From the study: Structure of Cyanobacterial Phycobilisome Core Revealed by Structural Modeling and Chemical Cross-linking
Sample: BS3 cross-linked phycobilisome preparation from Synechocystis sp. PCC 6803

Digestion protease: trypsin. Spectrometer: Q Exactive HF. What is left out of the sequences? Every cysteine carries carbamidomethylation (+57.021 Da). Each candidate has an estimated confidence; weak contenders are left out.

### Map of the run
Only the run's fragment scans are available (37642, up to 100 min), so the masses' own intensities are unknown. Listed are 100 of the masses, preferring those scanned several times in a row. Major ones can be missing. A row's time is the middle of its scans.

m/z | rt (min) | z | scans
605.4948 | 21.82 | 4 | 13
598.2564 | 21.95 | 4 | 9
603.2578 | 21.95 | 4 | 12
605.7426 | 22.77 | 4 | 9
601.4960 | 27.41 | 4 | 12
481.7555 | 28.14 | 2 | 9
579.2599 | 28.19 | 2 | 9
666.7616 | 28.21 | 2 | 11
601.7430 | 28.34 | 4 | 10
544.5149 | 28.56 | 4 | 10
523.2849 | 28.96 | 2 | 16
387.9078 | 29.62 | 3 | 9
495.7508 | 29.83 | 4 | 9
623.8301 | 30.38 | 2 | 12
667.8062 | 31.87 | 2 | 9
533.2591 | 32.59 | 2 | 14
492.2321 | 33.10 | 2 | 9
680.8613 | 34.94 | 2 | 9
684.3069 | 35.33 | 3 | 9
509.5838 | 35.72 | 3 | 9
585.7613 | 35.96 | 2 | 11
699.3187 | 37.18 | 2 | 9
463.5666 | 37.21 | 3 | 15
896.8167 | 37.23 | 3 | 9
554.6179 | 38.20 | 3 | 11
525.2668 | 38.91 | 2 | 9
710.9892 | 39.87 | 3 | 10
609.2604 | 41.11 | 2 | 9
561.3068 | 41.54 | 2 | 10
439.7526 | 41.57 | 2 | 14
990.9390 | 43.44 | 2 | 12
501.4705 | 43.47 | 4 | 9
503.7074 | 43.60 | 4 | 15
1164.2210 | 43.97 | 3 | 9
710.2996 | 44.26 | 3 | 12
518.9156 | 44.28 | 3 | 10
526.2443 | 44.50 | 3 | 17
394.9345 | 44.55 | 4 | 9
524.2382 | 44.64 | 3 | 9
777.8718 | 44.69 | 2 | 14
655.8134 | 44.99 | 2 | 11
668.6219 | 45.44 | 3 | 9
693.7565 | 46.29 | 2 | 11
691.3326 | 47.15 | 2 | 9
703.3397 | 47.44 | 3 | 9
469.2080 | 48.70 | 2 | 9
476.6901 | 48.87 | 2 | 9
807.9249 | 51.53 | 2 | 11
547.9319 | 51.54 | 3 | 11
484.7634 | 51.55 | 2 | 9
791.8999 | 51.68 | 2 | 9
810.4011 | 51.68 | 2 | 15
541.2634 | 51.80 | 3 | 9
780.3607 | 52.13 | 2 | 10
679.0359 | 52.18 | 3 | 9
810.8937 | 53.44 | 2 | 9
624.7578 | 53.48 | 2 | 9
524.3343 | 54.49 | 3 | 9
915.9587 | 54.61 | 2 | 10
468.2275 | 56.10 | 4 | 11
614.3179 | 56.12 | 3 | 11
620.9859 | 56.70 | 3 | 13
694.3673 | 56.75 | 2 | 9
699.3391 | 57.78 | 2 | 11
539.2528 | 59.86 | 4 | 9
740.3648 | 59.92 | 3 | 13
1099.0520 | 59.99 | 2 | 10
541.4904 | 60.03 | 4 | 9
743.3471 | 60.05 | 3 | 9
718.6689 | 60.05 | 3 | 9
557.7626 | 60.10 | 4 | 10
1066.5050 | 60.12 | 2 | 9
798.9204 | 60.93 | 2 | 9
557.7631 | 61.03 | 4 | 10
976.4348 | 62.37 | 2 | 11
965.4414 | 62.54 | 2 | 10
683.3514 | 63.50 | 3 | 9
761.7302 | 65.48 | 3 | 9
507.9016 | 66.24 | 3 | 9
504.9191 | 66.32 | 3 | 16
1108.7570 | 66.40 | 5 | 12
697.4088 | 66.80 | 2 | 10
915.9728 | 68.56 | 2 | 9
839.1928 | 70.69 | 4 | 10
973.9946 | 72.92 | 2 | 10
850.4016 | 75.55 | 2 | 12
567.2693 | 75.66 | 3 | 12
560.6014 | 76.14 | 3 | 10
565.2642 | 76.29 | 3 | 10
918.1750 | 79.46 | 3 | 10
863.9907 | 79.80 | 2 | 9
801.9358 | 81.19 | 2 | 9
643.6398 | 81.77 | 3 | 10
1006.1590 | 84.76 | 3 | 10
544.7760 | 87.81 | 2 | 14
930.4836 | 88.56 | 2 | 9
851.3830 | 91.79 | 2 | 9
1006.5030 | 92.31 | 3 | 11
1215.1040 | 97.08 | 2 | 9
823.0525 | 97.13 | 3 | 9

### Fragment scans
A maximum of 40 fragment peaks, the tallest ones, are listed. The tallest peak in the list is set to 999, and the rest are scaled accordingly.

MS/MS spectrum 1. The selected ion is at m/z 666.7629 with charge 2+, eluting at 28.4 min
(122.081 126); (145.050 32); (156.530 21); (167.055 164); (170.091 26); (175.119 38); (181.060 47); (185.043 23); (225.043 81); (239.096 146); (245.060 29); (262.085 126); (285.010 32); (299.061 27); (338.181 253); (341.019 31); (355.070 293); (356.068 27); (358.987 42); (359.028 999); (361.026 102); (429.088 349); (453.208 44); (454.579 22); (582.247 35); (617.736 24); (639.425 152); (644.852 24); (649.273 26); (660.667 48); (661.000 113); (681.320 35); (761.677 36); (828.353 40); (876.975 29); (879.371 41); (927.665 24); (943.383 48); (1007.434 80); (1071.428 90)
Peak annotations: y_2 (338.181); b_2 (262.085); y_8 (1071.428); y_8-CH4SO (1007.434); y_7 (943.383); y_3 (453.208); y_6 (828.353); y_1 (175.119); y_5 (681.320); y_4 (582.247); b_2-NH3 (245.060)
Ranked matches:
#1 NM[Oxidation]QDM[Oxidation]VEDYR: 0.99
Source protein: Keratin, type II cytoskeletal 1 (KRT1, P04264, Homo sapiens) (or a close relative), a common contaminant

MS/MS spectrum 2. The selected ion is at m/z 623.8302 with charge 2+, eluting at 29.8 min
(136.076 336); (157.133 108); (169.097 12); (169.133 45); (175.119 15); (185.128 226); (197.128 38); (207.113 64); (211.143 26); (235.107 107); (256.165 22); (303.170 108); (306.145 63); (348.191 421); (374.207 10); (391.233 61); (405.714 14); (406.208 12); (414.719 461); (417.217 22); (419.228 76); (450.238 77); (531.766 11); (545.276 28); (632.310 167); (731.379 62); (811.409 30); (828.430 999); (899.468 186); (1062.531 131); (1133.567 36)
Peak annotations: y_7 (828.430); y_7++ (414.719); b_3 (348.191); Y immonium (136.076); b_2 (185.128); y_8 (899.468); y_5 (632.310); y_9 (1062.531); a_2 (157.133); int AY (235.107); y_8++ (450.238); b_4 (419.228); int AY-CO (207.113); int AYA (306.145); y_6 (731.379); a_4 (391.233); int PV-CO (169.133); int PV (197.128); y_10 (1133.567); y_7-NH3 (811.409); y_4 (545.276); y_3 (417.217); y_1 (175.119); y_7-H2O++ (405.714); y_7-NH3++ (406.208); int AP (169.097); y_9++ (531.766)
Ranked matches:
#1 IAYAPVSQNQR: 0.99
Source protein: Photosystem I-associated linker protein CpcL (cpcL, P74625)

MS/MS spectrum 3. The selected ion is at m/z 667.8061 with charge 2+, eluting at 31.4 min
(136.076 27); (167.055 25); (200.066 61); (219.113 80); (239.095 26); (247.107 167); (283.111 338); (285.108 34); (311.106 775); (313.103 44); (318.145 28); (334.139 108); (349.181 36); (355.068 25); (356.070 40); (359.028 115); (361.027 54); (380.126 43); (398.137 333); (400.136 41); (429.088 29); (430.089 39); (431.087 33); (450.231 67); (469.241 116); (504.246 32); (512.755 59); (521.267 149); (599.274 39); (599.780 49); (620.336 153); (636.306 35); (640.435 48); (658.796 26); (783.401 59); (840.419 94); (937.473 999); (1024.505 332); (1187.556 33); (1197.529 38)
Peak annotations: y_9 (937.473); b_2 (311.106); a_2 (283.111); b_3 (398.137); y_10 (1024.505); b_2-CH4SO (247.107); y_6 (620.336); y_5 (521.267); y_9++ (469.241); b_3-CH4SO (334.139); y_8 (840.419); y_4 (450.231); y_10++ (512.755); y_7 (783.401); b_3-H2O (380.126); y_3 (349.181); int PGY (318.145); Y immonium (136.076); parent-H2O++ (658.796)
Ranked matches:
#1 M[Oxidation]YSPGYVATSSR: 0.99
Source protein: Ferredoxin--NADP reductase (petH, Q55318)

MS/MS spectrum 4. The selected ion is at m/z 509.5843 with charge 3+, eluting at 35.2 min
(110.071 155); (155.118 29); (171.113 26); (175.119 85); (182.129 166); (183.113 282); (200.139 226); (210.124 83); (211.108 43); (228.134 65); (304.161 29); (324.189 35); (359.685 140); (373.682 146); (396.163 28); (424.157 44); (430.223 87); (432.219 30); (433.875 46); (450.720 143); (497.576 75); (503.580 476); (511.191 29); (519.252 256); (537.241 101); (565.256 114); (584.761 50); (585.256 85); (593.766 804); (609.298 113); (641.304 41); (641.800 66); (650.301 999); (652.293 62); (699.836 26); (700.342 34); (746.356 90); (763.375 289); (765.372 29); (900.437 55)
Peak annotations: y_10++ (593.766); parent-H2O+++ (503.580); y_6 (763.375); y_4 (519.252); a_2 (200.139); H immonium (110.071); b_7-H2O++ (373.682); y_7++ (450.720); y_9++ (565.256); b_6-H2O (609.298); b_7-H2O (746.356); b_8-H2O++ (430.223); y_1 (175.119); y_10-NH3++ (585.256); b_2-H2O (210.124); y_11-NH3++ (641.800); b_2 (228.134); y_7 (900.437); y_10-H2O++ (584.761); y_11+++ (433.875); int GNDH (424.157); b_2-NH3 (211.108); y_11-H2O++ (641.304); b_3-NH3 (324.189); y_12++ isotope (700.342); y_3 (432.219); y_2 (304.161); y_12++ (699.836); int LG (171.113)
Ranked matches:
#1 QVLGNDHLMSQER: 0.99
Source protein: Phycobilisome 32.1 kDa linker polypeptide, phycocyanin-associated, rod 2 (cpcC2, P73204)

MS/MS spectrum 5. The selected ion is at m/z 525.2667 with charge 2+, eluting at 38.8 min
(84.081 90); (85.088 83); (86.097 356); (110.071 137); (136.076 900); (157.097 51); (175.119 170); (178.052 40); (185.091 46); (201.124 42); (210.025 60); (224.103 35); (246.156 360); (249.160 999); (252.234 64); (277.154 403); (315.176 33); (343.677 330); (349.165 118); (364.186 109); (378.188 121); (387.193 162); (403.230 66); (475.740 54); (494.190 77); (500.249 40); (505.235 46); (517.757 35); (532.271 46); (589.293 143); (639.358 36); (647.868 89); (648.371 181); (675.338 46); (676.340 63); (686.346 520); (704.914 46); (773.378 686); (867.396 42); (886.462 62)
Peak annotations: a_2 (249.160); Y immonium (136.076); y_7 (773.378); y_6 (686.346); b_2 (277.154); L/I immonium (86.097); y_6++ (343.677); y_1 (175.119); y_7++ (387.193); y_5 (589.293); y_7-H2O++ (378.188); b_3 (364.186); y_3 (403.230); y_8 (886.462); int SP-CO (157.097); int SP (185.091); y_4 (532.271); int LS (201.124); b_5-H2O (500.249)
Ranked matches:
#1 YLSPGELDR: 0.99
Source protein: Allophycocyanin alpha chain (apcA, Q01951)

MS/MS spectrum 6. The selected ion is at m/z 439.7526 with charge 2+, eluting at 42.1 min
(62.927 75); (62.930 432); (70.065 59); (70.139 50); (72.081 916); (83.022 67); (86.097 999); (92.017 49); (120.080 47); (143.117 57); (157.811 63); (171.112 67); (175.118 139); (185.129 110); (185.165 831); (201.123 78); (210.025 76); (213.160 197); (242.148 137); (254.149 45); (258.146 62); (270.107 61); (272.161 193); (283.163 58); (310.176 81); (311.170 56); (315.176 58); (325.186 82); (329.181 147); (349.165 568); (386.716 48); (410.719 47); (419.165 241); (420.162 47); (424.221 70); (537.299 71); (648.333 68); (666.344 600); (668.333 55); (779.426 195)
Peak annotations: L/I immonium (86.097); V immonium (72.081); a_2 (185.165); y_5 (666.344); b_2 (213.160); y_6 (779.426); y_2 (310.176); y_4 (537.299); y_3 (424.221); y_5-H2O (648.333)
Ranked matches:
#1 VIELNYK: 0.99
Source protein: Phycobilisome 32.1 kDa linker polypeptide, phycocyanin-associated, rod 1 (cpcC1, P73203)

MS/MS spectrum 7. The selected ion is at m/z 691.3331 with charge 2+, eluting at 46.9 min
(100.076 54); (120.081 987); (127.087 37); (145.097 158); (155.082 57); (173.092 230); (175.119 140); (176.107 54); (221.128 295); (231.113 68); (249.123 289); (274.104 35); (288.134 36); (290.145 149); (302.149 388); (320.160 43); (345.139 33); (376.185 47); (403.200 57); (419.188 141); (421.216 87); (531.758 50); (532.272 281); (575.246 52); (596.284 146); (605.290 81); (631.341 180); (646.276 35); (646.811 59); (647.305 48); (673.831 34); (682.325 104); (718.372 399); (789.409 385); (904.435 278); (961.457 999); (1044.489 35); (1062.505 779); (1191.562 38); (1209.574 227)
Peak annotations: y_9 (961.457); F immonium (120.081); y_10 (1062.505); y_6 (718.372); b_3-H2O (302.149); y_7 (789.409); int TF-CO (221.128); int TF (249.123); y_4 (532.272); y_8 (904.435); b_2 (173.092); y_11 (1209.574); y_5 (631.341); a_2 (145.097); y_2 (290.145); y_11-H2O++ (596.284); y_3 (419.188); y_1 (175.119); parent-H2O++ (682.325); y_11++ (605.290); int TF-H2O (231.113); y_12-H2O++ (646.811); b_4-H2O (403.200); b_2-H2O (155.082); b_6-H2O (575.246); y_10++ (531.758); y_12-NH3++ (647.305); b_3 (320.160); y_11-H2O (1191.562); int TGD (274.104); y_10-H2O (1044.489); int TGDA (345.139)
Ranked matches:
#1 ATFTGDASVLEDR: 0.99
Source protein: C-phycocyanin beta subunit (cpcB, Q54714)

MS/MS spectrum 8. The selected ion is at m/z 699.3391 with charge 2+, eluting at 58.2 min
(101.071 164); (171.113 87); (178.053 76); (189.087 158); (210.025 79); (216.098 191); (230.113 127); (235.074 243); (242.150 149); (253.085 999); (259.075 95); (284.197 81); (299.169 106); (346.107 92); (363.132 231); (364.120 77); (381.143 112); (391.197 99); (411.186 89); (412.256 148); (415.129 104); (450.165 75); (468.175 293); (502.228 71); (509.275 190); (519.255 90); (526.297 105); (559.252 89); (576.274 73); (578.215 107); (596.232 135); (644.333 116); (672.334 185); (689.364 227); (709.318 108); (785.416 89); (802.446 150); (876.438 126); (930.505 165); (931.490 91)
Peak annotations: y_2 (253.085); y_4 (468.175); y_2-H2O (235.074); y_3-H2O (363.132); b_6 (689.364); int QS (216.098); b_5-NH3 (509.275); b_6-NH3 (672.334); b_8 (930.505); Q immonium (101.071); y_2-CH4SO (189.087); b_7 (802.446); int LQ (242.150); b_4 (412.256); y_5 (596.232); y_3 (381.143); y_6 (709.318); int GLQ (299.169); b_5 (526.297); int NYL (391.197); int LQNY (519.255); b_7-NH3 (785.416); b_2 (171.113); b_3 (284.197); y_3-NH3 (364.120); y_4-H2O (450.165)
Ranked matches:
#1 IGLQNYLQSQM[Oxidation]S: 0.99
Source protein: Bacterial ferritin (bfrA, P24602)

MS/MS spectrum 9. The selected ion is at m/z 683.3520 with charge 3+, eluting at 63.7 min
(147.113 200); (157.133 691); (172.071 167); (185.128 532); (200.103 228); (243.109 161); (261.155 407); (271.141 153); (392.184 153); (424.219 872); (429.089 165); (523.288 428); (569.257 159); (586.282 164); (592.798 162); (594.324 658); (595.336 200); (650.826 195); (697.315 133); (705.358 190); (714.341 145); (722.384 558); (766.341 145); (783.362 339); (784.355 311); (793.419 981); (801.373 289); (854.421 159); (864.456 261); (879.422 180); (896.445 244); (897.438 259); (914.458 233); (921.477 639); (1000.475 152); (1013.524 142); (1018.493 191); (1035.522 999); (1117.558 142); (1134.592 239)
Peak annotations: y_10 (1035.522); y_7 (793.419); y_3 (424.219); a_2 (157.133); y_5 (594.324); y_9 (921.477); y_6 (722.384); b_2 (185.128); y_4 (523.288); y_2 (261.155); b_8-H2O (783.362); b_8 (801.373); y_8 (864.456); b_9-NH3 (897.438); b_9-H2O (896.445); y_11 (1134.592); b_9 (914.458); int AQ (200.103); y_1 (147.113); y_10-NH3 (1018.493); y_6-NH3 (705.358); int NG (172.071); b_6 (586.282); int NGA (243.109); b_6-NH3 (569.257); int VNG (271.141); b_7 (714.341); y_11-NH3 (1117.558); b_10 (1013.524); b_7-NH3 (697.315)
Ranked matches:
#1 ALTDNAQSLVNGAAQAVYNK: 0.99
Source protein: C-phycocyanin alpha subunit (cpcA, Q54715)

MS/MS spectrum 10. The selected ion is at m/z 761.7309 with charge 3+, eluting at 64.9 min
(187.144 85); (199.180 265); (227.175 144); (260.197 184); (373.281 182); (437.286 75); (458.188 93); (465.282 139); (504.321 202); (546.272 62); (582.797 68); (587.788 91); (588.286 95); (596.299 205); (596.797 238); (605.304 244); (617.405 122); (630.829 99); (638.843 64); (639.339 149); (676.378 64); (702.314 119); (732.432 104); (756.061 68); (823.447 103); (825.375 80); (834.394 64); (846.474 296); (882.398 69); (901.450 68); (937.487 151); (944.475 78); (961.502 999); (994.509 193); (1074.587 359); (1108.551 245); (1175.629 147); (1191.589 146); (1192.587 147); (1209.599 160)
Peak annotations: y_8 (961.502); y_9 (1074.587); y_7 (846.474); a_2 (199.180); b_10 (1108.551); b_11++ (605.304); b_11-NH3++ (596.797); b_11-H2O++ (596.299); y_4 (504.321); b_9 (994.509); y_2 (260.197); y_3 (373.281); b_11 (1209.599); b_8 (937.487); y_10 (1175.629); b_11-H2O isotope (1192.587); b_11-H2O (1191.589); b_2 (227.175); b_4 (465.282); y_5 (617.405); y_6 (732.432); b_7 (823.447); int LDND (458.188); y_3++ (187.144); b_15-NH3++ (825.375); y_8-NH3 (944.475); a_4 (437.286); parent-NH3+++ (756.061); y_16-NH3++ (901.450); b_6 (676.378); b_10-NH3++ (546.272)
Ranked matches:
#1 IITHPNFNGNTLDNDIMLIK: 0.99
Source protein: Trypsin (P00761, Sus scrofa), a common contaminant

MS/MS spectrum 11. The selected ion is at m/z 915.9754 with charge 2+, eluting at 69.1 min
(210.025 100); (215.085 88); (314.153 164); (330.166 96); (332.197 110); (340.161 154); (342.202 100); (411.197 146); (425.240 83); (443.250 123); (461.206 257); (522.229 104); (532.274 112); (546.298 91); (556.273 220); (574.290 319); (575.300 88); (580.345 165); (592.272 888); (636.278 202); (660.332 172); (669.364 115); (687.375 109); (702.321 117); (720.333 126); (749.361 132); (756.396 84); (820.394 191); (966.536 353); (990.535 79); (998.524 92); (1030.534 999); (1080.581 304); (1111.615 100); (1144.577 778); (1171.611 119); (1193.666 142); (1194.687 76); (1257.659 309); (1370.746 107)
Peak annotations: y_9 (1030.534); y_10 (1144.577); y_9-CH4SO (966.536); b_5 (574.290); y_11 (1257.659); y_10-CH4SO (1080.581); b_4 (461.206); y_5 (636.278); y_7 (820.394); b_3-H2O (314.153); y_11-CH4SO (1193.666); y_6 (749.361); int TVEL (443.250); b_6-H2O (669.364); b_6 (687.375); y_12 (1370.746); int VEL (342.202); int TVE (330.166); a_5 (546.298); b_2-H2O (215.085); y_7-CH4SO (756.396)
Ranked matches:
#1 MTVELINPIAIEQGM[Oxidation]R: 0.90
Source protein: Elongation factor Tu (tuf, P74227)

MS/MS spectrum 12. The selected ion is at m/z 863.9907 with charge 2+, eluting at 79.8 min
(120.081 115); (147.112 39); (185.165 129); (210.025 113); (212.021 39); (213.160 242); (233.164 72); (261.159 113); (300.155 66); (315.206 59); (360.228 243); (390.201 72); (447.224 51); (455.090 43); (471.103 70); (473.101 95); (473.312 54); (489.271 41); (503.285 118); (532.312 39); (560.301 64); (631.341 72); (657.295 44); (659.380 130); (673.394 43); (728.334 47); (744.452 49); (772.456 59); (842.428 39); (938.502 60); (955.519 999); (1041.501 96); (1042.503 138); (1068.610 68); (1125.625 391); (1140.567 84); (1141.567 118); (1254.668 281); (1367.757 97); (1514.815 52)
Peak annotations: y_8 (955.519); y_10 (1125.625); y_11 (1254.668); b_3 (360.228); b_2 (213.160); b_6 (659.380); a_2 (185.165); y_4 (503.285); F immonium (120.081); int LF (261.159); y_12 (1367.757); y_5 (631.341); int FLE (390.201); int LF-CO (233.164); y_9 (1068.610); int LEG (300.155); y_8-NH3 (938.502); b_7 (772.456); b_4 (473.312); y_13 (1514.815); int FLEG (447.224); y_1 (147.112)
Ranked matches:
#1 VLFLEGLPNLQNLEK: 0.99
Source protein: Bacterioferritin BfrB (bfrB, P73287)

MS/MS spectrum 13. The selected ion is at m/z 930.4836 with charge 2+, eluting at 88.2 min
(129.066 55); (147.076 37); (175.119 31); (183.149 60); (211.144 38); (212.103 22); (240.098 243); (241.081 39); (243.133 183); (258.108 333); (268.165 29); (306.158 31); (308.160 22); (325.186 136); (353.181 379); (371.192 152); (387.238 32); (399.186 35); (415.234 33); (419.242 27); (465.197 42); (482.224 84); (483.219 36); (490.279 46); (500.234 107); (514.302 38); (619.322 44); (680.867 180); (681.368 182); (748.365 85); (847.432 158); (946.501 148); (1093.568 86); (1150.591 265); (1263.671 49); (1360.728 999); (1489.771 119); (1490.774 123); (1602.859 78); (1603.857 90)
Peak annotations: y_12 (1360.728); b_3-H2O (353.181); b_2 (258.108); y_10 (1150.591); b_2-H2O (240.098); int LE (243.133); y_12++ isotope (681.368); y_12++ (680.867); y_7 (847.432); b_3 (371.192); y_8 (946.501); y_13 isotope (1490.774); y_13 (1489.771); b_4 (500.234); y_14 isotope (1603.857); y_9 (1093.568); y_6 (748.365); b_4-H2O (482.224); y_14 (1602.859); int PL-CO (183.149); y_11 (1263.671); y_4 (490.279); y_5 (619.322); b_2-NH3 (241.081); int PLGFV (514.302); int PL (211.144); int PLGF (415.234); y_2 (306.158); y_1 (175.119); int PLG (268.165); y_3 (419.242)
Ranked matches:
#1 EQLEPLGFVVEEALMR: 0.99
Source protein: Slr1768 protein (slr1768, P73049)

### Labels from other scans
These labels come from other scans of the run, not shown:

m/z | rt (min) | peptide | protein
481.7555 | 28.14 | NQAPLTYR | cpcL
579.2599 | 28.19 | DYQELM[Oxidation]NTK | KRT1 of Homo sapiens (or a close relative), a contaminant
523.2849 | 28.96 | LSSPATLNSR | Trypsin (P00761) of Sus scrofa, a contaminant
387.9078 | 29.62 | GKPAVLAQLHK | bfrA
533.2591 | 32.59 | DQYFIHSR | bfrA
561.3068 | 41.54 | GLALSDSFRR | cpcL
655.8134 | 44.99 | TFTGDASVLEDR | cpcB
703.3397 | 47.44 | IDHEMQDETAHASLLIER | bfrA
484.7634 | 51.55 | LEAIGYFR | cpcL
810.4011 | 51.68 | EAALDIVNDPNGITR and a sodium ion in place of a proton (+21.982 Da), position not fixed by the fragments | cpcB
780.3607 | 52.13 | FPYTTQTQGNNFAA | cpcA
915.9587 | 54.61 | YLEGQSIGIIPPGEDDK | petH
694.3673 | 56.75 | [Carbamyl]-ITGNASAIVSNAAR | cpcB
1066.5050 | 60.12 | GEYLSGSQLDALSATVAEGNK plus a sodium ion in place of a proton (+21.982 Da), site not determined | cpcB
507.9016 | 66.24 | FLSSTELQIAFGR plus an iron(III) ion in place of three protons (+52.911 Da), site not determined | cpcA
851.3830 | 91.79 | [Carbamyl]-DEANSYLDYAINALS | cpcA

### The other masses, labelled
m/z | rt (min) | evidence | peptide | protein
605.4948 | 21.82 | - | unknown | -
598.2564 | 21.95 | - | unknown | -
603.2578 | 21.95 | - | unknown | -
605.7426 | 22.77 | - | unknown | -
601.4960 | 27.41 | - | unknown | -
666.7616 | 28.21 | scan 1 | NM[Oxidation]QDM[Oxidation]VEDYR | KRT1 of Homo sapiens (or a close relative), a contaminant
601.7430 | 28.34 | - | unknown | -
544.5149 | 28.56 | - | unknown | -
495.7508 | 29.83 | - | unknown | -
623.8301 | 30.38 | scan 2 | IAYAPVSQNQR | cpcL
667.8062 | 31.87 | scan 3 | M[Oxidation]YSPGYVATSSR | petH
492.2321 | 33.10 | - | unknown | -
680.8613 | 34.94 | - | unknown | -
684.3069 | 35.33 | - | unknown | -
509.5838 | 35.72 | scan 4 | QVLGNDHLMSQER | cpcC2
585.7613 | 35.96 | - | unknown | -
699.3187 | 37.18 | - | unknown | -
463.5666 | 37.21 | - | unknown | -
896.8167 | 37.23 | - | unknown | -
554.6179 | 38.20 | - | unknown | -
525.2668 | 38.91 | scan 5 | YLSPGELDR | apcA
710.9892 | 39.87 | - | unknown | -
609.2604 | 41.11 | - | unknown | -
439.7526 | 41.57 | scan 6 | VIELNYK | cpcC1
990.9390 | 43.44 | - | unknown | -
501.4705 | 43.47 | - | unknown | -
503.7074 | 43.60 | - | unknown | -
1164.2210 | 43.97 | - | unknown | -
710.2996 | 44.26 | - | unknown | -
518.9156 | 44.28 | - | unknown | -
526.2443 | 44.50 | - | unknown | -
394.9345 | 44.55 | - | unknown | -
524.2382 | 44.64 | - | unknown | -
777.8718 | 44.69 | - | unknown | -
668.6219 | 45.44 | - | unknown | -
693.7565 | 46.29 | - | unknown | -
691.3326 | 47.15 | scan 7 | ATFTGDASVLEDR | cpcB
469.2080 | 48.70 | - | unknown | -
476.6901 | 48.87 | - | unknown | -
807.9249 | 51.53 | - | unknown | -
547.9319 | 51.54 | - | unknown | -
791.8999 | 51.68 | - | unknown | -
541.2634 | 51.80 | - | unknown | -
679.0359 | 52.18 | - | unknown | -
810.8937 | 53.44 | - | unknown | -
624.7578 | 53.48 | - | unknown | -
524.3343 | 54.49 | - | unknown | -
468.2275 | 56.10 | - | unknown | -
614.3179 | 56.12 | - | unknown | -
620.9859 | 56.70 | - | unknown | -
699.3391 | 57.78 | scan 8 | IGLQNYLQSQM[Oxidation]S | bfrA
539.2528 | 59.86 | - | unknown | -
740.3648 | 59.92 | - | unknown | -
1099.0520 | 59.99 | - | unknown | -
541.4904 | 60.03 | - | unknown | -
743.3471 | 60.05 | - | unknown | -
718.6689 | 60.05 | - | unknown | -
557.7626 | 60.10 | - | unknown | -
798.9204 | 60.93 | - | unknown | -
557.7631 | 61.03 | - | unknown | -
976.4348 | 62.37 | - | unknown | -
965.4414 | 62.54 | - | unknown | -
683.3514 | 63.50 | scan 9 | ALTDNAQSLVNGAAQAVYNK | cpcA
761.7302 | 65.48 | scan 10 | IITHPNFNGNTLDNDIMLIK | Trypsin (P00761) of Sus scrofa, a contaminant
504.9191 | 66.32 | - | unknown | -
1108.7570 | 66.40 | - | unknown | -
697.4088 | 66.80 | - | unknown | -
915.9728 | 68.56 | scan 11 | MTVELINPIAIEQGM[Oxidation]R | tuf
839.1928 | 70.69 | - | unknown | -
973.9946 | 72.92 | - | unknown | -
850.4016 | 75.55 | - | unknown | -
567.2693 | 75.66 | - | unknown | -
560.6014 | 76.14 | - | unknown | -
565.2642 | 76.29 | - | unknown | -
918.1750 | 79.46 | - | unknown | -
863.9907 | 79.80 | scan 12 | VLFLEGLPNLQNLEK | bfrB
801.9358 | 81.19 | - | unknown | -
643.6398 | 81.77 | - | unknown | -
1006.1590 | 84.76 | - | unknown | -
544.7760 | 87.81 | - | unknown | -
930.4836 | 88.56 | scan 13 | EQLEPLGFVVEEALMR | Slr1768 protein (P73049)
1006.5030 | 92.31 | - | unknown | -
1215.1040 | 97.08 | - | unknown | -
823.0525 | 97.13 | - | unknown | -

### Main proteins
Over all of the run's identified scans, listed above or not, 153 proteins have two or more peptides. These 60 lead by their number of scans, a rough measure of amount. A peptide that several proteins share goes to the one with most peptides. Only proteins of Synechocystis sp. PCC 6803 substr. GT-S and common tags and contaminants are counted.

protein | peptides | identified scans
C-phycocyanin beta subunit (cpcB, Q54714) | 75 | 2375
C-phycocyanin alpha subunit (cpcA, Q54715) | 65 | 1828
Protease 1 (P15636, Achromobacter lyticus), a common contaminant | 22 | 612
Photosystem I-associated linker protein CpcL (cpcL, P74625) | 43 | 475
Phycobilisome 32.1 kDa linker polypeptide, phycocyanin-associated, rod 2 (cpcC2, P73204) | 26 | 325
Bacterial ferritin (bfrA, P24602) | 13 | 325
Phycobilisome 32.1 kDa linker polypeptide, phycocyanin-associated, rod 1 (cpcC1, P73203) | 18 | 262
Trypsin (P00761, Sus scrofa), a common contaminant | 18 | 224
Ferredoxin--NADP reductase (petH, Q55318) | 18 | 207
Keratin, type II cytoskeletal 1 (KRT1, P04264, Homo sapiens), a common contaminant | 27 | 130
Elongation factor Tu (tuf, P74227) | 19 | 94
Keratin, type I cytoskeletal 9 (KRT9, P35527, Homo sapiens), a common contaminant | 20 | 92
Keratin, type I cytoskeletal 10 (KRT10, P13645, Homo sapiens), a common contaminant | 22 | 91
Phycobilisome 8.9 kDa linker polypeptide, phycocyanin-associated, rod (cpcD, P73202) | 11 | 91
Bacterioferritin BfrB (bfrB, P73287) | 8 | 87
Glycogen phosphorylase (glgP, P73511) | 35 | 85
Slr1768 protein (slr1768, P73049) | 12 | 75
Keratin, type II cytoskeletal 2 epidermal (KRT2, P35908, Homo sapiens), a common contaminant | 21 | 63
Uncharacterized protein slr1128 (slr1128, P72655) | 13 | 60
Chaperonin GroEL 1 (groEL1, Q05972) | 19 | 51
ATP synthase subunit beta (atpD, P26527) | 18 | 47
Allophycocyanin alpha chain (apcA, Q01951) | 6 | 47
ATP synthase subunit alpha (atpA, P27179) | 16 | 43
Glutamine synthetase (glnA, P77961) | 14 | 38
ATP-dependent zinc metalloprotease FtsH 4 (ftsH4, P73437) | 17 | 37
ATP-dependent zinc metalloprotease FtsH 2 (ftsH2, Q55700) | 16 | 35
Prohibitin (phb, P72754) | 12 | 34
Sll0735 protein (sll0735, P74630) | 14 | 31
Allophycocyanin beta chain (apcB, Q01952) | 7 | 30
Keratin, type I cytoskeletal 14 (KRT14, P02533, Homo sapiens), a common contaminant | 13 | 29
Keratin, type II cytoskeletal 6A (KRT6A, P02538, Homo sapiens), a common contaminant | 14 | 28
ATP-dependent zinc metalloprotease FtsH 3 (ftsH3, P72991) | 13 | 26
Slr0907 protein (slr0907, Q55374) | 16 | 23
NAD(P)H-quinone oxidoreductase subunit H (ndhH, P27724) | 12 | 22
Negative aliphatic amidase regulator (amiC, P74390) | 11 | 22
Small ribosomal subunit protein uS2 (rpsB, P74071) | 7 | 21
Slr0909 protein (slr0909, Q55375) | 12 | 19
Chaperonin GroEL 2 (groEL2, P22034) | 11 | 19
Large ribosomal subunit protein uL1 (rplA, P36236) | 6 | 19
Glycogen synthase 1 (glgA1, P74521) | 13 | 18
Slr1028 protein (slr1028, P73139) | 13 | 18
Dihydrolipoamide acetyltransferase component of pyruvate dehydrogenase complex (odhB, P74510) | 12 | 18
Keratin, type I cytoskeletal 16 (KRT16, P08779, Homo sapiens), a common contaminant | 8 | 18
Glycogen operon protein GlgX (glgX, P73608) | 10 | 17
Sll0815 protein (sll0815, P74042) | 8 | 16
Ribulose bisphosphate carboxylase large chain (cbbL, P54205) | 9 | 15
Sll0185 protein (sll0185, Q55770) | 7 | 15
Photosystem II D2 protein (psbD, P09192) | 6 | 15
General secretion pathway protein G (hofG, P73704) | 2 | 15
Keratin, type II cytoskeletal 5 (KRT5, P13647, Homo sapiens), a common contaminant | 10 | 14
Phycobilisome rod-core linker polypeptide CpcG (cpcG, P73093) | 6 | 14
ATP synthase subunit b' (atpF2, P27183) | 5 | 14
ATP synthase subunit b (atpF, P27181) | 5 | 14
Photosystem II protein D1 2 (psbA2, P16033) | 4 | 14
1,4-alpha-glucan branching enzyme GlgB (glgB, P52981) | 12 | 13
Exopolysaccharide export protein (epsB, P72877) | 10 | 13
ATP synthase subunit delta (atpH, P27180) | 7 | 13
NAD(P)H-quinone oxidoreductase subunit K 1 (ndhK1, P19050) | 5 | 13
Flotillin family inner membrane protein sll1021 (sll1021, P72929) | 8 | 12
Glucose-6-phosphate 1-dehydrogenase (zwf, P73411) | 7 | 12